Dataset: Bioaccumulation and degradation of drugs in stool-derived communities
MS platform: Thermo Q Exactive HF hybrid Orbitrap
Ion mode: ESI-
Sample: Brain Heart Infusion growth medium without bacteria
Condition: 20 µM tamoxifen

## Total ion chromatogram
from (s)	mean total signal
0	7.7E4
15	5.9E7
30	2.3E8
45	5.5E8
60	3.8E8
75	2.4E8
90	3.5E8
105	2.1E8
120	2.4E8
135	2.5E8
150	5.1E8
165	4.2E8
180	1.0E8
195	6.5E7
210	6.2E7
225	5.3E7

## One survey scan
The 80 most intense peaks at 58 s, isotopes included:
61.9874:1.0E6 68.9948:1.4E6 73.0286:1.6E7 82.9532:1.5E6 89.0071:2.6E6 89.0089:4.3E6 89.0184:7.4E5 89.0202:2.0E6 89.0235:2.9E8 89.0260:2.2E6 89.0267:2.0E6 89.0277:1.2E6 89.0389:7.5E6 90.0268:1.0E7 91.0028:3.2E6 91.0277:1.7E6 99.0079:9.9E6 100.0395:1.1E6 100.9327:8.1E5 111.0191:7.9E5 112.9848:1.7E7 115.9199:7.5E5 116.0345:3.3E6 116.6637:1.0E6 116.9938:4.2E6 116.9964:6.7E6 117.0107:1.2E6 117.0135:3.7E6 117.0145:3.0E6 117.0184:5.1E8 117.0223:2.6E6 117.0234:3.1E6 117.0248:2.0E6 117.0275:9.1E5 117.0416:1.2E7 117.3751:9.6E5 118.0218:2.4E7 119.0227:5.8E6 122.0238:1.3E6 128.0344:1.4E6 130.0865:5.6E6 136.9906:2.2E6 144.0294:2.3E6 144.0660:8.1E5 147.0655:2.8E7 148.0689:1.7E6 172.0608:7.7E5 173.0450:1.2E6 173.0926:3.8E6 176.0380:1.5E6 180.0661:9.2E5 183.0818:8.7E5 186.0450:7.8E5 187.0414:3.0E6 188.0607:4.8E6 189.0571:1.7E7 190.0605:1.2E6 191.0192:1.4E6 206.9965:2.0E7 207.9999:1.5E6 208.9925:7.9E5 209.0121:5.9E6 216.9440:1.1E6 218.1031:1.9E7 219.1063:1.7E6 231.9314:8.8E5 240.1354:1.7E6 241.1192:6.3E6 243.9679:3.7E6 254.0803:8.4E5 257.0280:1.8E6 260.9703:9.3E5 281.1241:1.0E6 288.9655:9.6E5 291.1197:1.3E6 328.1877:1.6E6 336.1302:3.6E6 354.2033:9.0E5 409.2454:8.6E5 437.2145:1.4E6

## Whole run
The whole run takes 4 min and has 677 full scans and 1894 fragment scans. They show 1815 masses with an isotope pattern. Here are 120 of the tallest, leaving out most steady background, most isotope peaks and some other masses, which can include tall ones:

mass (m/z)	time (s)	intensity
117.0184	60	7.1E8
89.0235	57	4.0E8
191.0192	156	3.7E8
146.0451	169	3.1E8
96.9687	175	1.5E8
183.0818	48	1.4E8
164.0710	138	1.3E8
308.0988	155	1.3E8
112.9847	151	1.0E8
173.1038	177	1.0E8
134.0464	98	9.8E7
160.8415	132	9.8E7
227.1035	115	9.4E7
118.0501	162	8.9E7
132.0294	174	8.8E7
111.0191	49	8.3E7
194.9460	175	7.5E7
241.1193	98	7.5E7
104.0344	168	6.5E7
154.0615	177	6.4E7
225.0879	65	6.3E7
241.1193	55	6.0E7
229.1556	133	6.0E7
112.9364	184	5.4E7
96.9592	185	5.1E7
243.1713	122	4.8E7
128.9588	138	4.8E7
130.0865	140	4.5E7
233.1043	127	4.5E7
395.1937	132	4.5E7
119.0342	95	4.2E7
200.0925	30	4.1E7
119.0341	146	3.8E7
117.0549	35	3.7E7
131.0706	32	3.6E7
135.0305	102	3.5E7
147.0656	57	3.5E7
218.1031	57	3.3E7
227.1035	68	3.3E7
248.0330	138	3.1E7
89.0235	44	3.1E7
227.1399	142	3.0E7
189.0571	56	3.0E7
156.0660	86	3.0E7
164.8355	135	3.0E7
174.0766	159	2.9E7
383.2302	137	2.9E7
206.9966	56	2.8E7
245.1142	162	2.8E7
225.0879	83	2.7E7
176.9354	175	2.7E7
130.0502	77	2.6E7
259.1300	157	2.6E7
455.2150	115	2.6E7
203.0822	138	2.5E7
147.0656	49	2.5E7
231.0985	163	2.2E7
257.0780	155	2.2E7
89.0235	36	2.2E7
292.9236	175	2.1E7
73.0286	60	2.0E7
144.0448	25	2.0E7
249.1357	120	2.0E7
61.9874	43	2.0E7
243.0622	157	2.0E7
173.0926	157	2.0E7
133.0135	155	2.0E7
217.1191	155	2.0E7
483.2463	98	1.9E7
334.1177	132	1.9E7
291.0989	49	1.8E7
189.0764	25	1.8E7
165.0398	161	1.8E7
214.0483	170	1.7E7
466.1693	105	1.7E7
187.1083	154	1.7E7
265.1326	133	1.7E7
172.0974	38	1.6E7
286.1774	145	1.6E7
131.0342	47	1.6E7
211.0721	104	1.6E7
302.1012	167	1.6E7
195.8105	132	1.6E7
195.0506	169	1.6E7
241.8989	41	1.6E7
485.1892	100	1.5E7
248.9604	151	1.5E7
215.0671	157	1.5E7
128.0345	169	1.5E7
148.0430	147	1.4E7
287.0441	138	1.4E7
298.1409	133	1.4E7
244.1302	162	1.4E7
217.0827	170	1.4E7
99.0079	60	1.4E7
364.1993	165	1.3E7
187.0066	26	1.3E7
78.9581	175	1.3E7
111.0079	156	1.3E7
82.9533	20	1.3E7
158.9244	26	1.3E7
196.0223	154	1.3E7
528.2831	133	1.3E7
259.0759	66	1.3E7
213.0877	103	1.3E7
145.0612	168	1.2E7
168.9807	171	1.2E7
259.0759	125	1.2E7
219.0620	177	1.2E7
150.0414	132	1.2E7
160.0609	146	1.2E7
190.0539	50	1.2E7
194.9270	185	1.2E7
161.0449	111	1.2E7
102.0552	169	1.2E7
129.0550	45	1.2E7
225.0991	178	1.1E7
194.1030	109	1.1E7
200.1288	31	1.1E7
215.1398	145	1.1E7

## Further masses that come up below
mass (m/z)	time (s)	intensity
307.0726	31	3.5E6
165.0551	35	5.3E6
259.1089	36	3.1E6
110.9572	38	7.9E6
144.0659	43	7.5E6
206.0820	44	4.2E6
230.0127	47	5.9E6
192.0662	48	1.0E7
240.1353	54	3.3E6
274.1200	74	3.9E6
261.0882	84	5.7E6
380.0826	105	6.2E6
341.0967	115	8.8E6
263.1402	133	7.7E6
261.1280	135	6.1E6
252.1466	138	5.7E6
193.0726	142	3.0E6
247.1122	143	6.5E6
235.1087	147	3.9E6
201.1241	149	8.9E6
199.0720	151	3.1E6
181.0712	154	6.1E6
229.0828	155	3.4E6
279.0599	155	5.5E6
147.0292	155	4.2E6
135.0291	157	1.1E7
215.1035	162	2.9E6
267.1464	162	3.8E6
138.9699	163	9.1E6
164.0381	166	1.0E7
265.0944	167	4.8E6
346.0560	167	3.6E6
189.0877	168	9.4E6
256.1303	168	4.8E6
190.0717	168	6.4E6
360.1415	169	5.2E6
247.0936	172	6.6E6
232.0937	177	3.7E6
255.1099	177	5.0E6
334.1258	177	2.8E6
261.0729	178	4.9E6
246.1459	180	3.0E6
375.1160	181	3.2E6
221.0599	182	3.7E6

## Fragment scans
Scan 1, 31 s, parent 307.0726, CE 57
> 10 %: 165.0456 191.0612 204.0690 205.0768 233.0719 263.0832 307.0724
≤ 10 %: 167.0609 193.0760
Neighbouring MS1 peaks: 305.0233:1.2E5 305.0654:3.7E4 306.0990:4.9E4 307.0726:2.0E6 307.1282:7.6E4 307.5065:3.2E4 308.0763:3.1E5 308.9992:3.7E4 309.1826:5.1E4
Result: Likely Flazin, O=C(O)c1cc2c([nH]c3ccccc32)c(-c2ccc(CO)o2)n1 (C17H12N2O4, [M-H]-). Estimated probability 0.75. Likely class: Harmala alkaloids.
Fragment ions:
307.0724: C17H11N2O4- precursor
263.0832: C16H11N2O2- (loss of CO2)
233.0719: C15H9N2O- (loss of C2H2O3)
205.0768: C14H9N2- (loss of C3H2O4)
193.0760: C13H9N2- (loss of C4H2O4)
191.0612: C13H7N2- (loss of C4H4O4)
167.0609: C11H7N2- (loss of C6H4O4)
Ranked candidates for C17H12N2O4 [M-H]-:
Flazin, O=C(O)c1cc2c([nH]c3ccccc32)c(-c2ccc(CO)o2)n1, p=0.75
something else, p=0.25

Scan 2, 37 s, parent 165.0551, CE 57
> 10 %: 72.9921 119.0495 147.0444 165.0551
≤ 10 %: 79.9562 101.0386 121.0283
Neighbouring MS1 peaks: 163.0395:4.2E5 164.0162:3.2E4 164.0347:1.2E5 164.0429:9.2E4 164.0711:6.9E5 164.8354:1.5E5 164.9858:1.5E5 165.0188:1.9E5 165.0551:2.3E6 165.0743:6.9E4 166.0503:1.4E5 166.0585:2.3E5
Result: 3-phenyllactic acid, C9H10O3, [M-H]-, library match (level 2). SMILES O=C(O)C(O)Cc1ccccc1 The isomer Tropic acid (O=C(O)C(CO)c1ccccc1) fits about as well. Class: Phenylpropanoids and polyketides > Phenylpropanoic acids.
Fragment ions:
165.0551: C9H9O3- precursor
147.0444: C9H7O2- (loss of H2O)
119.0495: C8H7O- (loss of CH2O2)
101.0386: C8H5- (loss of CH2O2 + H2O)
72.9921: C2HO3- (loss of C7H8)

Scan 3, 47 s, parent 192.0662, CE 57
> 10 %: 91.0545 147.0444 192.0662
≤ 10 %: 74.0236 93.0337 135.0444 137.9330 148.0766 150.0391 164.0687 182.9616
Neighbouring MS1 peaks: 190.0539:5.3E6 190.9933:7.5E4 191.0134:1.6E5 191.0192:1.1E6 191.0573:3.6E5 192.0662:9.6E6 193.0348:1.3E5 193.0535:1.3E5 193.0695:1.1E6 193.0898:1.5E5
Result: Likely N-Formyl-phenylalanine, O=CNC(Cc1ccccc1)C(=O)O (C10H11NO3, [M-H]-). Estimated probability 0.79. Likely class: Carboxylic acids and derivatives.
Fragment ions:
192.0662: C10H10NO3- precursor
148.0766: C9H10NO- (loss of CO2)
147.0444: C9H7O2- (loss of CH3NO)
135.0444: C8H7O2- (loss of C2H3NO)
93.0337: C6H5O- (loss of C4H5NO2)
91.0545: C7H7- (piece *Cc1ccccc1)
74.0236: C2H4NO2- glycinate
Ranked candidates for C10H11NO3 [M-H]-:
N-Formyl-phenylalanine, O=CNC(Cc1ccccc1)C(=O)O, p=0.79
something else, p=0.21

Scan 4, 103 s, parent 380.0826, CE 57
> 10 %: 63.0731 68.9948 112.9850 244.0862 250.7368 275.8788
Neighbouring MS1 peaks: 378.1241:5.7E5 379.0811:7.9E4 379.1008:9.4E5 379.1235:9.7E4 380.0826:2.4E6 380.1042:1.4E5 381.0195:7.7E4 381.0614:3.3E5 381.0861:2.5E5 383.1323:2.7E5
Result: Likely Adenosine, Nc1ncnc2c1ncn2C1OC(CO)C(O)C1O (C10H13N5O4, [M+CF3COO]-). Another ion of the same compound would help confirm this. Estimated probability 0.73.
Fragment ions:
112.9850: C2F3O2-
68.9948: CF3-

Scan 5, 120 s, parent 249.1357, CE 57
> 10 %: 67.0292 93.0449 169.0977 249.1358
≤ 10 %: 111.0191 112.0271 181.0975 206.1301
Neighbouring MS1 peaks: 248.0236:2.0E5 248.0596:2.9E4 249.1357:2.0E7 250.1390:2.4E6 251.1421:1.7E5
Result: [M-H]- of C12H18N4O2; a weak lead is Cyclo(histidyl-leucyl), CC(C)CC1NC(=O)C(Cc2cnc[nH]2)NC1=O or something close to it. Estimated probability 0.67.
Fragment ions:
249.1358: C12H17N4O2- precursor
206.1301: C11H16N3O- (loss of HNCO)
181.0975: C9H13N2O2- (loss of C3H4N2)
169.0977: C8H13N2O2- (loss of C4H4N2)
111.0191: C4H3N2O2- (loss of C8H14N2)
93.0449: C5H5N2- (loss of C7H12N2O2)
67.0292: C3H3N2- (loss of C9H14N2O2)

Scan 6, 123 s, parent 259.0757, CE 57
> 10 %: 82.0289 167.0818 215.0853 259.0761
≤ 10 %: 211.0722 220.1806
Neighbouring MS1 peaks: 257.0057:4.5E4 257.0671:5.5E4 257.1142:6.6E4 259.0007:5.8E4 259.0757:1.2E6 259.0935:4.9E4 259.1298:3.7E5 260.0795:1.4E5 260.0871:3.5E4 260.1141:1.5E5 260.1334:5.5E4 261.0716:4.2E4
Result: Likely PyroGlu-Met, CSCCC(NC(=O)C1CCC(=O)N1)C(=O)O or a close isomer (C10H16N2O4S, [M-H]-). Estimated probability 0.71. Likely class: Carboxylic acids and derivatives.
Fragment ions:
259.0761: C10H15N2O4S- precursor
215.0853: C9H15N2O2S- (loss of CO2)
211.0722: C9H11N2O4- (loss of CH4S)
167.0818: C8H11N2O2- (loss of C2H4O2S)
82.0289: C4H4NO- (loss of C6H11NO3S)

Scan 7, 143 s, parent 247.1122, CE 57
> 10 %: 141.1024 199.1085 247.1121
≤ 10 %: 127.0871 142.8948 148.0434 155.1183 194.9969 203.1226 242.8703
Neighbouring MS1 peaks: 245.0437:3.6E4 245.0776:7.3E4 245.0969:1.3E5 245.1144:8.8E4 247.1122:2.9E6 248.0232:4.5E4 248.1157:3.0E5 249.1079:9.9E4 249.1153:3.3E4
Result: Likely CSCCC(NC(=O)C(N)C(C)C)C(=O)O or a close isomer (C10H20N2O3S, [M-H]-). Estimated probability 0.84. Likely class: Carboxylic acids and derivatives.
Fragment ions:
247.1121: C10H19N2O3S- precursor
203.1226: C9H19N2OS- (loss of CO2)
199.1085: C9H15N2O3- (loss of CH4S)
155.1183: C8H15N2O- (loss of C2H4O2S)
148.0434: C5H10NO2S- (loss of C5H9NO)
141.1024: C7H13N2O- (loss of C3H6O2S)
127.0871: C6H11N2O- (loss of C4H8O2S)

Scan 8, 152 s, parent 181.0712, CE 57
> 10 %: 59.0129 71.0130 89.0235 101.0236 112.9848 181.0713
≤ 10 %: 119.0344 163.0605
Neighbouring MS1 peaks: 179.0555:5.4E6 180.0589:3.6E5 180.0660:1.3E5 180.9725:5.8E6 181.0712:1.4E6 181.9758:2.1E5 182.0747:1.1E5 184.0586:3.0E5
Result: Likely Mannitol, OCC(O)C(O)C(O)C(O)CO or a close isomer (C6H14O6, [M-H]-). The spectrum may be mixed.

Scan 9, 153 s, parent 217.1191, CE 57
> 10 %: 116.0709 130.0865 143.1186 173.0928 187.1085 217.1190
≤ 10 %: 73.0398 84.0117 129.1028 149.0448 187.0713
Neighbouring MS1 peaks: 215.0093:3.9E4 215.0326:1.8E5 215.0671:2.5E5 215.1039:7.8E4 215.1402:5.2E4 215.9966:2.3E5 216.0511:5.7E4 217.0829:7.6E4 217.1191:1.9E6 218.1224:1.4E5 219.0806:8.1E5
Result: Likely Serylleucine, CC(C)CC(NC(=O)C(N)CO)C(=O)O or a close isomer (C9H18N2O4, [M-H]-). Estimated probability 0.70. Likely class: Carboxylic acids and derivatives.
Fragment ions:
217.1190: C9H17N2O4- precursor
187.1085: C8H15N2O3- (loss of CH2O)
187.0713: C7H11N2O4- (loss of C2H6)
173.0928: C7H13N2O3- (loss of C2H4O)
143.1186: C7H15N2O- (loss of C2H2O3)
130.0865: C6H12NO2- (loss of C3H5NO2)
129.1028: C6H13N2O- (loss of C3H4O3)
116.0709: C5H10NO2- (loss of C4H7NO2)
73.0398: C2H5N2O- (loss of C7H12O3)
Ranked candidates for C9H18N2O4 [M-H]-:
Serylleucine, CC(C)CC(NC(=O)C(N)CO)C(=O)O, p=0.38
Ser-Ile, CCC(C)C(NC(=O)C(N)CO)C(=O)O, p=0.12
something else, p=0.50

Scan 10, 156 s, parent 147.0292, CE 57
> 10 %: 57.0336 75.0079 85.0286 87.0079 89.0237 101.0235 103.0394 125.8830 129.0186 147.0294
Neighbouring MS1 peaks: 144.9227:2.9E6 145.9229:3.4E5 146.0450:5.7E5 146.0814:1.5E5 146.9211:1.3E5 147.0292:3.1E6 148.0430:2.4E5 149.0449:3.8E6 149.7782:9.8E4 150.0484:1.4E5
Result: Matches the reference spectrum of Citramalic acid. Formula C5H8O5, ion [M-H]-, structure CC(O)(CC(=O)O)C(=O)O.
Fragment ions:
147.0294: C5H7O5- precursor
129.0186: C5H5O4- (loss of H2O)
103.0394: C4H7O3- (loss of CO2)
101.0235: C4H5O3- (loss of CH2O2)
87.0079: C3H3O3- (loss of C2H4O2)
85.0286: C4H5O2- (loss of CH2O3)
57.0336: C3H5O- (loss of C2H2O4)

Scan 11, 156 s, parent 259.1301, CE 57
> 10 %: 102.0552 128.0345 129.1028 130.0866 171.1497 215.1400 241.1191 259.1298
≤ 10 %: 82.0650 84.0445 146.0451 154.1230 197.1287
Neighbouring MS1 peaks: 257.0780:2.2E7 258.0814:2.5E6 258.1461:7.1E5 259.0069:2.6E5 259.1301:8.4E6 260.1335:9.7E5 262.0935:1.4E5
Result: [M-H]- of C11H20N2O5; a weak lead is Leu-Glu, CC(C)CC(N)C(=O)NC(CCC(=O)O)C(=O)O or something close to it. Estimated probability 0.69. Likely class: Carboxylic acids and derivatives.
Fragment ions:
259.1298: C11H19N2O5- precursor
241.1191: C11H17N2O4- (loss of H2O)
215.1400: C10H19N2O3- (loss of CO2)
197.1287: C10H17N2O2- (loss of CH2O3)
171.1497: C9H19N2O- (loss of C2O4)
154.1230: C9H16NO- (loss of C2H3NO4)
146.0451: C5H8NO4- (loss of C6H11NO)
130.0866: C6H12NO2- (loss of C5H7NO3)
129.1028: C6H13N2O- (loss of C5H6O4)
128.0345: C5H6NO3- (loss of C6H13NO2)
102.0552: C4H8NO2- (loss of C7H11NO3)
84.0445: C4H6NO- (loss of C7H13NO4)
82.0650: C5H8N- (loss of C6H11NO5)
Ranked candidates for C11H20N2O5 [M-H]-:
Leu-Glu, CC(C)CC(N)C(=O)NC(CCC(=O)O)C(=O)O, p=0.10
Isoleucylglutamate, CCC(C)C(N)C(=O)NC(CCC(=O)O)C(=O)O, p=0.07
something else, p=0.83

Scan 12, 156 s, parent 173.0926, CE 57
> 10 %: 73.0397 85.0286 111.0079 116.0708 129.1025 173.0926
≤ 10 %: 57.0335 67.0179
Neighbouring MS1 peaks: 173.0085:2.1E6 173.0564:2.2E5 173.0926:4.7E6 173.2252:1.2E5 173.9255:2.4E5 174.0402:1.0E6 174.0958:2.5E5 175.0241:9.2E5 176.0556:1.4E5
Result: [M-H]- of C7H14N2O3; a weak lead is Gly-Val, CC(C)C(NC(=O)CN)C(=O)O or something close to it. Estimated probability 0.69.
Fragment ions:
173.0926: C7H13N2O3- precursor
129.1025: C6H13N2O- (loss of CO2)
116.0708: C5H10NO2- (loss of C2H3NO)
85.0286: C4H5O2- (loss of C3H8N2O)
73.0397: C2H5N2O- (loss of C5H8O2)
67.0179: C4H3O- (loss of C3H10N2O2)
57.0335: C3H5O- (loss of C4H8N2O2)

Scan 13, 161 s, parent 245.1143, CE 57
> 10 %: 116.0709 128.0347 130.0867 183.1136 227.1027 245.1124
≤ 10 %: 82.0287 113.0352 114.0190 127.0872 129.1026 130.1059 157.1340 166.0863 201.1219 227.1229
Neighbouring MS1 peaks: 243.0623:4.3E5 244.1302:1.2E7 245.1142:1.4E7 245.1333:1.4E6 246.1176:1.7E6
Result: C10H18N2O5, [M-H]-: Val-Glu or an isomer (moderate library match). CC(C)C(N)C(=O)NC(CCC(=O)O)C(=O)O.
Fragment ions:
245.1124: C10H17N2O5- precursor
227.1027: C10H15N2O4- (loss of H2O)
201.1219: C9H17N2O3- (loss of CO2)
183.1136: C9H15N2O2- (loss of CH2O3)
157.1340: C8H17N2O- (loss of C2O4)
128.0347: C5H6NO3- (loss of C5H11NO2)
116.0709: C5H10NO2- (loss of C5H7NO3)

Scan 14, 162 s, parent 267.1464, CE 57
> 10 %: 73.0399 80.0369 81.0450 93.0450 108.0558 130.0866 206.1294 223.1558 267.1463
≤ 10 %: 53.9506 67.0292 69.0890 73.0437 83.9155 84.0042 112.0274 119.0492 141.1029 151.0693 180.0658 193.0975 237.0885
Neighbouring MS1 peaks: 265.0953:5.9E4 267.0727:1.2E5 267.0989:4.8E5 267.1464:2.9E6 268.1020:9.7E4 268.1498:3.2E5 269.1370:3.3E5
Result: [M-H]- of C12H20N4O3; a weak lead is Histidinyl-Leucine, CC(C)CC(NC(=O)C(N)Cc1c[nH]cn1)C(=O)O or something close to it. Estimated probability 0.58. Likely class: Carboxylic acids and derivatives.
Fragment ions:
267.1463: C12H19N4O3- precursor
223.1558: C11H19N4O- (loss of CO2)
206.1294: C11H16N3O- (loss of CH3NO2)
193.0975: C10H13N2O2- (loss of C2H6N2O)
180.0658: C9H10NO3- (loss of C3H9N3)
141.1029: C7H13N2O- (loss of C5H6N2O2)
130.0866: C6H12NO2- (loss of C6H7N3O)
119.0492: C8H7O- (loss of C4H12N4O2)
108.0558: C5H6N3- (loss of C7H13NO3)
93.0450: C5H5N2- (loss of C7H14N2O3)
81.0450: C4H5N2- (loss of C8H14N2O3)
73.0399: C2H5N2O- (loss of C10H14N2O2)
67.0292: C3H3N2-
Ranked candidates for C12H20N4O3 [M-H]-:
Histidinyl-Leucine, CC(C)CC(NC(=O)C(N)Cc1c[nH]cn1)C(=O)O, p=0.26
Histidinyl-Isoleucine, CCC(C)C(NC(=O)C(N)Cc1c[nH]cn1)C(=O)O, p=0.16
something else, p=0.58

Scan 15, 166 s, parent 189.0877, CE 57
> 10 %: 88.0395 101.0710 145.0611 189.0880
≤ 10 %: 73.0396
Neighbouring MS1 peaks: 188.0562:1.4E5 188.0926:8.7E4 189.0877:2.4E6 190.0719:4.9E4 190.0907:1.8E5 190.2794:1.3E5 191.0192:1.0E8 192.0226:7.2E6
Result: [M-H]- of C7H14N2O4; a weak lead is H-thr-ala-oh, CC(NC(=O)C(N)C(C)O)C(=O)O or something close to it. Estimated probability 0.57. Likely class: Carboxylic acids and derivatives.
Fragment ions:
189.0880: C7H13N2O4- precursor
145.0611: C5H9N2O3- (loss of C2H4O)
101.0710: C4H9N2O- (loss of C3H4O3)
88.0395: C3H6NO2- (loss of C4H7NO2)
73.0396: C2H5N2O- (loss of C5H8O3)

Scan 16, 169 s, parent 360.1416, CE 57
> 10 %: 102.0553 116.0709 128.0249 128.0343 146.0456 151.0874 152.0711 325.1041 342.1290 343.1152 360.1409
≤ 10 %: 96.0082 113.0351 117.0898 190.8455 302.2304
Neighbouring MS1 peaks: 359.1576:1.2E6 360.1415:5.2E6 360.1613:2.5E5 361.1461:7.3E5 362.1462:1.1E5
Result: [M-H]- of C14H23N3O8; a weak lead is Asp-Val-Glu, CC(C)C(NC(=O)C(N)CC(=O)O)C(=O)NC(CCC(=O)O)C(=O)O or something close to it. Estimated probability 0.69. Likely class: Polypeptides.
Fragment ions:
360.1409: C14H22N3O8- precursor
343.1152: C14H19N2O8- (loss of NH3)
342.1290: C14H20N3O7- (loss of H2O)
325.1041: C14H17N2O7- (loss of H2O + NH3)
152.0711: C8H10NO2-
151.0874: C8H11N2O-
146.0456: C5H8NO4-
128.0343: C5H6NO3-
116.0709: C5H10NO2-
113.0351: C4H5N2O2-
102.0553: C4H8NO2-
96.0082: C4H2NO2-

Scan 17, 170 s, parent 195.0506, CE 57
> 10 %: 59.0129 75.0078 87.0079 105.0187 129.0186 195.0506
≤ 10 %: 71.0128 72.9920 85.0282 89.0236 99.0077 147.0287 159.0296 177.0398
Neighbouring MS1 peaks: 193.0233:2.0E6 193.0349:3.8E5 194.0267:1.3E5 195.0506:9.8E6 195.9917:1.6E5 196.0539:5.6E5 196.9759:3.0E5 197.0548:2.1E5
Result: [M-H]- of C6H12O7. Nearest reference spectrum Gluconic acid, OC(C(O)C(=O)O)C(O)C(O)CO; the fit is partial, so an isomer is as likely. Belongs to Organooxygen compounds.
Fragment ions:
195.0506: C6H11O7- precursor
177.0398: C6H9O6- (loss of H2O)
159.0296: C6H7O5- (loss of 2 H2O)
129.0186: C5H5O4-
99.0077: C4H3O3-
89.0236: C3H5O3- (loss of C3H6O4)
87.0079: C3H3O3- (loss of C3H8O4)
85.0282: C4H5O2- (loss of C2H6O5)
75.0078: C2H3O3- (loss of C4H8O4)
72.9920: C2HO3- (loss of C4H10O4)
71.0128: C3H3O2- (loss of C3H8O5)
59.0129: C2H3O2- (loss of C4H8O5)

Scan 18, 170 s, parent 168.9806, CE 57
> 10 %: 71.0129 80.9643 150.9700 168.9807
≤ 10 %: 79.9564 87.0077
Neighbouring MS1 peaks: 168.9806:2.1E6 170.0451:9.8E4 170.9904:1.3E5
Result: Likely 3-sulfolactic acid, O=C(O)C(O)CS(=O)(=O)O (C3H6O6S, [M-H]-). Estimated probability 0.77.
Fragment ions:
168.9807: C3H5O6S- precursor
150.9700: C3H3O5S- (loss of H2O)
87.0077: C3H3O3- (loss of H2O3S)
80.9643: HO3S- (loss of C3H4O3)
71.0129: C3H3O2- (loss of H2O4S)
Ranked candidates for C3H6O6S [M-H]-:
3-sulfolactic acid, O=C(O)C(O)CS(=O)(=O)O, p=0.77
something else, p=0.23

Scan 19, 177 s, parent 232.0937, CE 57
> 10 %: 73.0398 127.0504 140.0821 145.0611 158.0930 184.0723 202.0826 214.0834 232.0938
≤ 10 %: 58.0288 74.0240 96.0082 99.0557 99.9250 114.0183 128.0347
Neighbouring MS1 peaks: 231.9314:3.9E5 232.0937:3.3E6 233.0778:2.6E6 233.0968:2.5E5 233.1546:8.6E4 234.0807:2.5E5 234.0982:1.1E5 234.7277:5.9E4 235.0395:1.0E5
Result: [M-H]- of C8H15N3O5; a weak lead is Ser-Gln, NC(=O)CCC(NC(=O)C(N)CO)C(=O)O or something close to it. Estimated probability 0.70. Likely class: Carboxylic acids and derivatives.
Fragment ions:
232.0938: C8H14N3O5- precursor
214.0834: C8H12N3O4- (loss of H2O)
202.0826: C7H12N3O4- (loss of CH2O)
184.0723: C7H10N3O3- (loss of CH4O2)
158.0930: C6H12N3O2- (loss of C2H2O3)
145.0611: C5H9N2O3- (loss of C3H5NO2)
140.0821: C6H10N3O- (loss of C2H4O4)
128.0347: C5H6NO3- (loss of C3H8N2O2)
127.0504: C5H7N2O2- (loss of C3H7NO3)
114.0183: C4H4NO3- (loss of C4H10N2O2)
99.0557: C4H7N2O- (loss of C4H7NO4)
96.0082: C4H2NO2- (loss of C4H12N2O3)
74.0240: C2H4NO2- (loss of C6H10N2O3)
73.0398: C2H5N2O- (loss of C6H9NO4)
58.0288: C2H4NO- (loss of C6H10N2O4)

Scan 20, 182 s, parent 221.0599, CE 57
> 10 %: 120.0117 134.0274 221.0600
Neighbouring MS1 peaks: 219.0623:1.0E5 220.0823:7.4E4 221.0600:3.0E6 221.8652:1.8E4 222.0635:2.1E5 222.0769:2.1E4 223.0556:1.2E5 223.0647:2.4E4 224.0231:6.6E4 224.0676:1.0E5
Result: Best structure, with high confidence: Cystathionine, NC(CCSCC(N)C(=O)O)C(=O)O (C7H14N2O4S, [M-H]-). Estimated probability 0.96. Likely class: Carboxylic acids and derivatives.
Fragment ions:
221.0600: C7H13N2O4S- precursor
134.0274: C4H8NO2S- (loss of C3H5NO2)
120.0117: C3H6NO2S- (loss of C4H7NO2)
Ranked candidates for C7H14N2O4S [M-H]-:
Cystathionine, NC(CCSCC(N)C(=O)O)C(=O)O, p=0.96
something else, p=0.04

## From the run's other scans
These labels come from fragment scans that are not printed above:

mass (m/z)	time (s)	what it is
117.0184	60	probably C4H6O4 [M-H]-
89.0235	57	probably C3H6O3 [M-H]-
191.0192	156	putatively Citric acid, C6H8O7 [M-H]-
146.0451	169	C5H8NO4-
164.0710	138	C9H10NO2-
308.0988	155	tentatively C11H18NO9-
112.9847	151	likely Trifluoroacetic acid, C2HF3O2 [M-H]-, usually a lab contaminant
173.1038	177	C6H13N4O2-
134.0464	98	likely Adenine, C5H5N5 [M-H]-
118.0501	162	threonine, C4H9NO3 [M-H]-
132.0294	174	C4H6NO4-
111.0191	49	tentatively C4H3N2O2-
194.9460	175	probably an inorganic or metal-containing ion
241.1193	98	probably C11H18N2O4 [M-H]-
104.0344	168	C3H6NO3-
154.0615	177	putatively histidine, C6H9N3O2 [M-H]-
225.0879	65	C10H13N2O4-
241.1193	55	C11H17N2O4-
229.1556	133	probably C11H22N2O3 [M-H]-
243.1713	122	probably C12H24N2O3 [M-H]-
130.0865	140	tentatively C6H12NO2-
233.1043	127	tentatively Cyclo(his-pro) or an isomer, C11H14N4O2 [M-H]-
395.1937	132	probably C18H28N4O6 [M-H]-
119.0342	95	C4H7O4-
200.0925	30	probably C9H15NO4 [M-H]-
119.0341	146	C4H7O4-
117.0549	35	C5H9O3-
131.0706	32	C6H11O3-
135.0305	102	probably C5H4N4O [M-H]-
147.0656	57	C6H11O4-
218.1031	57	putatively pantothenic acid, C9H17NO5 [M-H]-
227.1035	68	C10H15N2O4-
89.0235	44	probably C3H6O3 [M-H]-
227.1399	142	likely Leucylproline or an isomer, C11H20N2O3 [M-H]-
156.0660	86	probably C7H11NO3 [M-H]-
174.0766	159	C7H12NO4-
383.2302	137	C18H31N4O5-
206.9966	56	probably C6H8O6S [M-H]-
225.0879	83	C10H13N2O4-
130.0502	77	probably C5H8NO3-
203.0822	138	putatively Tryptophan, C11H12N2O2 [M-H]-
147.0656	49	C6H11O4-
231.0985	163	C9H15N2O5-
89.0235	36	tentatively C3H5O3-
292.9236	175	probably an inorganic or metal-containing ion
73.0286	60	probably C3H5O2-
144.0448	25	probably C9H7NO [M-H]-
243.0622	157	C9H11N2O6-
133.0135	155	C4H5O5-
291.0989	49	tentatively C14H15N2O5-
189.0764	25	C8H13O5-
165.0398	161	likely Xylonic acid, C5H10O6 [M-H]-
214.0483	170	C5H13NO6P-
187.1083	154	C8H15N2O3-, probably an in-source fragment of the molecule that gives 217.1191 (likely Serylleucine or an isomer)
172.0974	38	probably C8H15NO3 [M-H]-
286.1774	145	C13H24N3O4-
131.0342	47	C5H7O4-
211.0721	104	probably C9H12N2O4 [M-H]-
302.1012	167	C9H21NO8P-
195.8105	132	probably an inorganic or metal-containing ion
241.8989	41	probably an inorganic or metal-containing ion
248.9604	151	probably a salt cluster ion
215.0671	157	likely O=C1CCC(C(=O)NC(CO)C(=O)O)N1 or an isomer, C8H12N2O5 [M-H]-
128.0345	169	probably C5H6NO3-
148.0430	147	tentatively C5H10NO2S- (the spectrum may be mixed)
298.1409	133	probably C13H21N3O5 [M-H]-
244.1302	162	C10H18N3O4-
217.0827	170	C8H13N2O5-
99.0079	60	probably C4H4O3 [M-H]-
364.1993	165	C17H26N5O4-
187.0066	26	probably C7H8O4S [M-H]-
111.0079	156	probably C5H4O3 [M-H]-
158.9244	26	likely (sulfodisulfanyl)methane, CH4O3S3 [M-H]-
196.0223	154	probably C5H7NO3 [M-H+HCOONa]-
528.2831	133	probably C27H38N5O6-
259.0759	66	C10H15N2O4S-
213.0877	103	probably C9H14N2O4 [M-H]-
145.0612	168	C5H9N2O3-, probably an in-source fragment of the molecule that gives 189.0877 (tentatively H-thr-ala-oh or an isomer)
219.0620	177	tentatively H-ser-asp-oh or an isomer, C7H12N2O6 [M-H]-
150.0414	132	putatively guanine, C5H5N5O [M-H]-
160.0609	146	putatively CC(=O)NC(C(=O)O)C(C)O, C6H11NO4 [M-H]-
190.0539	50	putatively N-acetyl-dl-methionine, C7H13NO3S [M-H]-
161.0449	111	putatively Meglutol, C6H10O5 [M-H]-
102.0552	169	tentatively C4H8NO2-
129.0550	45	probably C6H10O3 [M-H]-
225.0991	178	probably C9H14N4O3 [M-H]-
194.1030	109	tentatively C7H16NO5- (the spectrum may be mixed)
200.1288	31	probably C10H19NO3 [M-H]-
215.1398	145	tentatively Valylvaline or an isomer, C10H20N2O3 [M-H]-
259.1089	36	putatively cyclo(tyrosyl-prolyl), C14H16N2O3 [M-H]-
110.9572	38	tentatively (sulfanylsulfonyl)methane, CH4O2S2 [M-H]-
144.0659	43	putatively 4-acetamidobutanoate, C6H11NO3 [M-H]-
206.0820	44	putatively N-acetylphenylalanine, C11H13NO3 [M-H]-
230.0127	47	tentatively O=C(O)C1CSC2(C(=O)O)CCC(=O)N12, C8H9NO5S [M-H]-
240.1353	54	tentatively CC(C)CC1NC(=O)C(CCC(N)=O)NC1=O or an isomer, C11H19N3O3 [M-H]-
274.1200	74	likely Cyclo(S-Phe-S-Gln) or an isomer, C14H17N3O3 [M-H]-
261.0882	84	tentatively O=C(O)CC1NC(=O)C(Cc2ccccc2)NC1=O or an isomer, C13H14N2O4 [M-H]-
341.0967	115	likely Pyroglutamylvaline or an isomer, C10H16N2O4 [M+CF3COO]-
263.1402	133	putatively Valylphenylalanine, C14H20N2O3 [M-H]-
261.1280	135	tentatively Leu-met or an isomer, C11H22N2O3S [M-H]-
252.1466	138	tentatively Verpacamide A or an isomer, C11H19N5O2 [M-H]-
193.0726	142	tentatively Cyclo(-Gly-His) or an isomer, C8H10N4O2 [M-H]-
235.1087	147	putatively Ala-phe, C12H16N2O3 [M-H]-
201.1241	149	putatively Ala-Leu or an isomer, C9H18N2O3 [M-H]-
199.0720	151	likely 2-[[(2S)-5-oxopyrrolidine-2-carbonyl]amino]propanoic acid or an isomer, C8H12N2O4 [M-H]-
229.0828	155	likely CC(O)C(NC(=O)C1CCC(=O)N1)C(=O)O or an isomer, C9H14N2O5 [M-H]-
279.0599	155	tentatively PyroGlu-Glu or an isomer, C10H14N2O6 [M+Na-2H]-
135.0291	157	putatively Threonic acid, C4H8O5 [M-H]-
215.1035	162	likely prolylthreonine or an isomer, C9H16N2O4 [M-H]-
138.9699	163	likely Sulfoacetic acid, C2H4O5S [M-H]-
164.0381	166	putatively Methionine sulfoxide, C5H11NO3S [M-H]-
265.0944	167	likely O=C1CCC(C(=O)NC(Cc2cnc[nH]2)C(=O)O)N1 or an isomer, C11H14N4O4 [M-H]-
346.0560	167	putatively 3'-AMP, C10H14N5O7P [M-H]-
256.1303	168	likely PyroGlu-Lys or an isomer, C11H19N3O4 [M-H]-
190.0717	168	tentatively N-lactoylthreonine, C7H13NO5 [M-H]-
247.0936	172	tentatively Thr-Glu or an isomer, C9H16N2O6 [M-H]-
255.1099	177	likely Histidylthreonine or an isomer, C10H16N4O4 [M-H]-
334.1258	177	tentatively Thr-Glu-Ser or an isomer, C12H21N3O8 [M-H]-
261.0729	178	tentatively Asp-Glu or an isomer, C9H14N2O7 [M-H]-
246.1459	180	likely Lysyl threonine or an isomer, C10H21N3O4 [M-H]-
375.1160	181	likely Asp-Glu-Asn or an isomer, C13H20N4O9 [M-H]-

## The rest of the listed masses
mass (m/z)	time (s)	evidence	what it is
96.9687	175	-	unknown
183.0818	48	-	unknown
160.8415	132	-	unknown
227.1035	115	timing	probably [M-H]- of the molecule that gives 341.0967 (likely Pyroglutamylvaline or an isomer)
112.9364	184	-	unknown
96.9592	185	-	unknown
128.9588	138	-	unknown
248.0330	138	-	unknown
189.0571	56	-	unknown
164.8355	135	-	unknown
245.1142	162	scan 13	tentatively Val-Glu or an isomer, C10H18N2O5 [M-H]-
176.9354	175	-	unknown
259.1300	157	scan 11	tentatively Leu-Glu or an isomer, C11H20N2O5 [M-H]-
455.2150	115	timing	probably [2M-H]- of the molecule that gives 341.0967 (likely Pyroglutamylvaline or an isomer)
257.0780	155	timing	probably [M-H]- of the molecule that gives 279.0599 (tentatively PyroGlu-Glu or an isomer)
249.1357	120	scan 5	tentatively Cyclo(histidyl-leucyl) or an isomer, C12H18N4O2 [M-H]-
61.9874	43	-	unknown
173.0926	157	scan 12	tentatively Gly-Val or an isomer, C7H14N2O3 [M-H]-
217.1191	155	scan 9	likely Serylleucine or an isomer, C9H18N2O4 [M-H]-
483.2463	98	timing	probably [2M-H]- of the molecule that gives 241.1193 (C11H18N2O4)
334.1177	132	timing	probably [M+Cl]- of the molecule that gives 298.1409 (C13H21N3O5)
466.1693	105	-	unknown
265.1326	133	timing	probably [M+Cl]- of the molecule that gives 229.1556 (C11H22N2O3)
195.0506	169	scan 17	tentatively Gluconic acid or an isomer, C6H12O7 [M-H]-
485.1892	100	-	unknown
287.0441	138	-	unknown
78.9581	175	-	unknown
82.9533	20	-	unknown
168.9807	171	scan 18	likely 3-sulfolactic acid, C3H6O6S [M-H]-
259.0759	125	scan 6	likely PyroGlu-Met or an isomer, C10H16N2O4S [M-H]-
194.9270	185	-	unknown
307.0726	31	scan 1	likely Flazin, C17H12N2O4 [M-H]-
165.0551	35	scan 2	putatively 3-phenyllactic acid or an isomer, C9H10O3 [M-H]-
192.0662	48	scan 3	likely N-Formyl-phenylalanine, C10H11NO3 [M-H]-
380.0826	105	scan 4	likely Adenosine, C10H13N5O4 [M+CF3COO]-
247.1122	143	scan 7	likely CSCCC(NC(=O)C(N)C(C)C)C(=O)O or an isomer, C10H20N2O3S [M-H]-
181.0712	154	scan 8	likely Mannitol or an isomer, C6H14O6 [M-H]- (the spectrum may be mixed)
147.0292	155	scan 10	putatively Citramalic acid, C5H8O5 [M-H]-
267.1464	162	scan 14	tentatively Histidinyl-Leucine or an isomer, C12H20N4O3 [M-H]-
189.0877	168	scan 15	tentatively H-thr-ala-oh or an isomer, C7H14N2O4 [M-H]-
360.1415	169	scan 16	tentatively Asp-Val-Glu or an isomer, C14H23N3O8 [M-H]-
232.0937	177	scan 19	tentatively Ser-Gln or an isomer, C8H15N3O5 [M-H]-
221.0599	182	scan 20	Cystathionine, C7H14N2O4S [M-H]-

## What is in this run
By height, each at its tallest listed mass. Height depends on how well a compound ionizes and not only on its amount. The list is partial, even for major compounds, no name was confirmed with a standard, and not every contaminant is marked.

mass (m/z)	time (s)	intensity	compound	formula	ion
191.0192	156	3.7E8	putatively Citric acid	C6H8O7	[M-H]-
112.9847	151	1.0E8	likely Trifluoroacetic acid, usually a lab contaminant	C2HF3O2	[M-H]-
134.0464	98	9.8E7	likely Adenine	C5H5N5	[M-H]-
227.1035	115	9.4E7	likely Pyroglutamylvaline or an isomer	C10H16N2O4	probably [M-H]-
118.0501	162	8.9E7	threonine	C4H9NO3	[M-H]-
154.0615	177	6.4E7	putatively histidine	C6H9N3O2	[M-H]-
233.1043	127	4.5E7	tentatively Cyclo(his-pro) or an isomer	C11H14N4O2	[M-H]-
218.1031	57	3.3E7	putatively pantothenic acid	C9H17NO5	[M-H]-
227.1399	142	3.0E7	likely Leucylproline or an isomer	C11H20N2O3	[M-H]-
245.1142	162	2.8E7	tentatively Val-Glu or an isomer	C10H18N2O5	[M-H]-
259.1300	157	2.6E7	tentatively Leu-Glu or an isomer	C11H20N2O5	[M-H]-
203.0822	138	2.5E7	putatively Tryptophan	C11H12N2O2	[M-H]-
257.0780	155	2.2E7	tentatively PyroGlu-Glu or an isomer	C10H14N2O6	probably [M-H]-
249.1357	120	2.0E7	tentatively Cyclo(histidyl-leucyl) or an isomer	C12H18N4O2	[M-H]-
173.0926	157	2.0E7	tentatively Gly-Val or an isomer	C7H14N2O3	[M-H]-
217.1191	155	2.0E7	likely Serylleucine or an isomer	C9H18N2O4	[M-H]-
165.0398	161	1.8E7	likely Xylonic acid	C5H10O6	[M-H]-
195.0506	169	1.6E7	tentatively Gluconic acid or an isomer	C6H12O7	[M-H]-
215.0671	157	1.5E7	likely O=C1CCC(C(=O)NC(CO)C(=O)O)N1 or an isomer	C8H12N2O5	[M-H]-
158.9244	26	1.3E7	likely (sulfodisulfanyl)methane	CH4O3S3	[M-H]-
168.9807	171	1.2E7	likely 3-sulfolactic acid	C3H6O6S	[M-H]-
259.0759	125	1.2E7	likely PyroGlu-Met or an isomer	C10H16N2O4S	[M-H]-
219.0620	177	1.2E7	tentatively H-ser-asp-oh or an isomer	C7H12N2O6	[M-H]-
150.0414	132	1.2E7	putatively guanine	C5H5N5O	[M-H]-
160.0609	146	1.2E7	putatively CC(=O)NC(C(=O)O)C(C)O	C6H11NO4	[M-H]-
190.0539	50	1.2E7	putatively N-acetyl-dl-methionine	C7H13NO3S	[M-H]-
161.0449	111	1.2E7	putatively Meglutol	C6H10O5	[M-H]-
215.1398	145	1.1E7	tentatively Valylvaline or an isomer	C10H20N2O3	[M-H]-
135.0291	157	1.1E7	putatively Threonic acid	C4H8O5	[M-H]-
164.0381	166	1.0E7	putatively Methionine sulfoxide	C5H11NO3S	[M-H]-
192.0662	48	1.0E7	likely N-Formyl-phenylalanine	C10H11NO3	[M-H]-
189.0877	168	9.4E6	tentatively H-thr-ala-oh or an isomer	C7H14N2O4	[M-H]-
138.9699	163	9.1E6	likely Sulfoacetic acid	C2H4O5S	[M-H]-
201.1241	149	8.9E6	putatively Ala-Leu or an isomer	C9H18N2O3	[M-H]-
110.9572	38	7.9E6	tentatively (sulfanylsulfonyl)methane	CH4O2S2	[M-H]-
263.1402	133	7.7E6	putatively Valylphenylalanine	C14H20N2O3	[M-H]-
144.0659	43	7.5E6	putatively 4-acetamidobutanoate	C6H11NO3	[M-H]-
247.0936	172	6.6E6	tentatively Thr-Glu or an isomer	C9H16N2O6	[M-H]-
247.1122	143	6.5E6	likely CSCCC(NC(=O)C(N)C(C)C)C(=O)O or an isomer	C10H20N2O3S	[M-H]-
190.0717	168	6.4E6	tentatively N-lactoylthreonine	C7H13NO5	[M-H]-
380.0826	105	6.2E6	likely Adenosine	C10H13N5O4	[M+CF3COO]-
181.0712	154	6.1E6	likely Mannitol or an isomer (the spectrum may be mixed)	C6H14O6	[M-H]-
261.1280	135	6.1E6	tentatively Leu-met or an isomer	C11H22N2O3S	[M-H]-
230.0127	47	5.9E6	tentatively O=C(O)C1CSC2(C(=O)O)CCC(=O)N12	C8H9NO5S	[M-H]-
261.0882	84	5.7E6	tentatively O=C(O)CC1NC(=O)C(Cc2ccccc2)NC1=O or an isomer	C13H14N2O4	[M-H]-
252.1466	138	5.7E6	tentatively Verpacamide A or an isomer	C11H19N5O2	[M-H]-
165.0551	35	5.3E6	putatively 3-phenyllactic acid or an isomer	C9H10O3	[M-H]-
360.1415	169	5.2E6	tentatively Asp-Val-Glu or an isomer	C14H23N3O8	[M-H]-
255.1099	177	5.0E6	likely Histidylthreonine or an isomer	C10H16N4O4	[M-H]-
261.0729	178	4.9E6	tentatively Asp-Glu or an isomer	C9H14N2O7	[M-H]-
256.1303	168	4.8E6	likely PyroGlu-Lys or an isomer	C11H19N3O4	[M-H]-
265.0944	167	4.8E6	likely O=C1CCC(C(=O)NC(Cc2cnc[nH]2)C(=O)O)N1 or an isomer	C11H14N4O4	[M-H]-
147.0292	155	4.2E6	putatively Citramalic acid	C5H8O5	[M-H]-
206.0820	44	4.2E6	putatively N-acetylphenylalanine	C11H13NO3	[M-H]-
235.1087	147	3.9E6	putatively Ala-phe	C12H16N2O3	[M-H]-
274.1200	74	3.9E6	likely Cyclo(S-Phe-S-Gln) or an isomer	C14H17N3O3	[M-H]-
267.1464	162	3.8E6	tentatively Histidinyl-Leucine or an isomer	C12H20N4O3	[M-H]-
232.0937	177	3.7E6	tentatively Ser-Gln or an isomer	C8H15N3O5	[M-H]-
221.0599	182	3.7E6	Cystathionine	C7H14N2O4S	[M-H]-
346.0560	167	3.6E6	putatively 3'-AMP	C10H14N5O7P	[M-H]-
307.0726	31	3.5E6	likely Flazin	C17H12N2O4	[M-H]-
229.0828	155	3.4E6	likely CC(O)C(NC(=O)C1CCC(=O)N1)C(=O)O or an isomer	C9H14N2O5	[M-H]-
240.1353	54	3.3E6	tentatively CC(C)CC1NC(=O)C(CCC(N)=O)NC1=O or an isomer	C11H19N3O3	[M-H]-
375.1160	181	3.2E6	likely Asp-Glu-Asn or an isomer	C13H20N4O9	[M-H]-
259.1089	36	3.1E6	putatively cyclo(tyrosyl-prolyl)	C14H16N2O3	[M-H]-
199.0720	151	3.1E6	likely 2-[[(2S)-5-oxopyrrolidine-2-carbonyl]amino]propanoic acid or an isomer	C8H12N2O4	[M-H]-
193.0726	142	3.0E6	tentatively Cyclo(-Gly-His) or an isomer	C8H10N4O2	[M-H]-
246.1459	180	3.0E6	likely Lysyl threonine or an isomer	C10H21N3O4	[M-H]-
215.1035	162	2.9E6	likely prolylthreonine or an isomer	C9H16N2O4	[M-H]-
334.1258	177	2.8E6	tentatively Thr-Glu-Ser or an isomer	C12H21N3O8	[M-H]-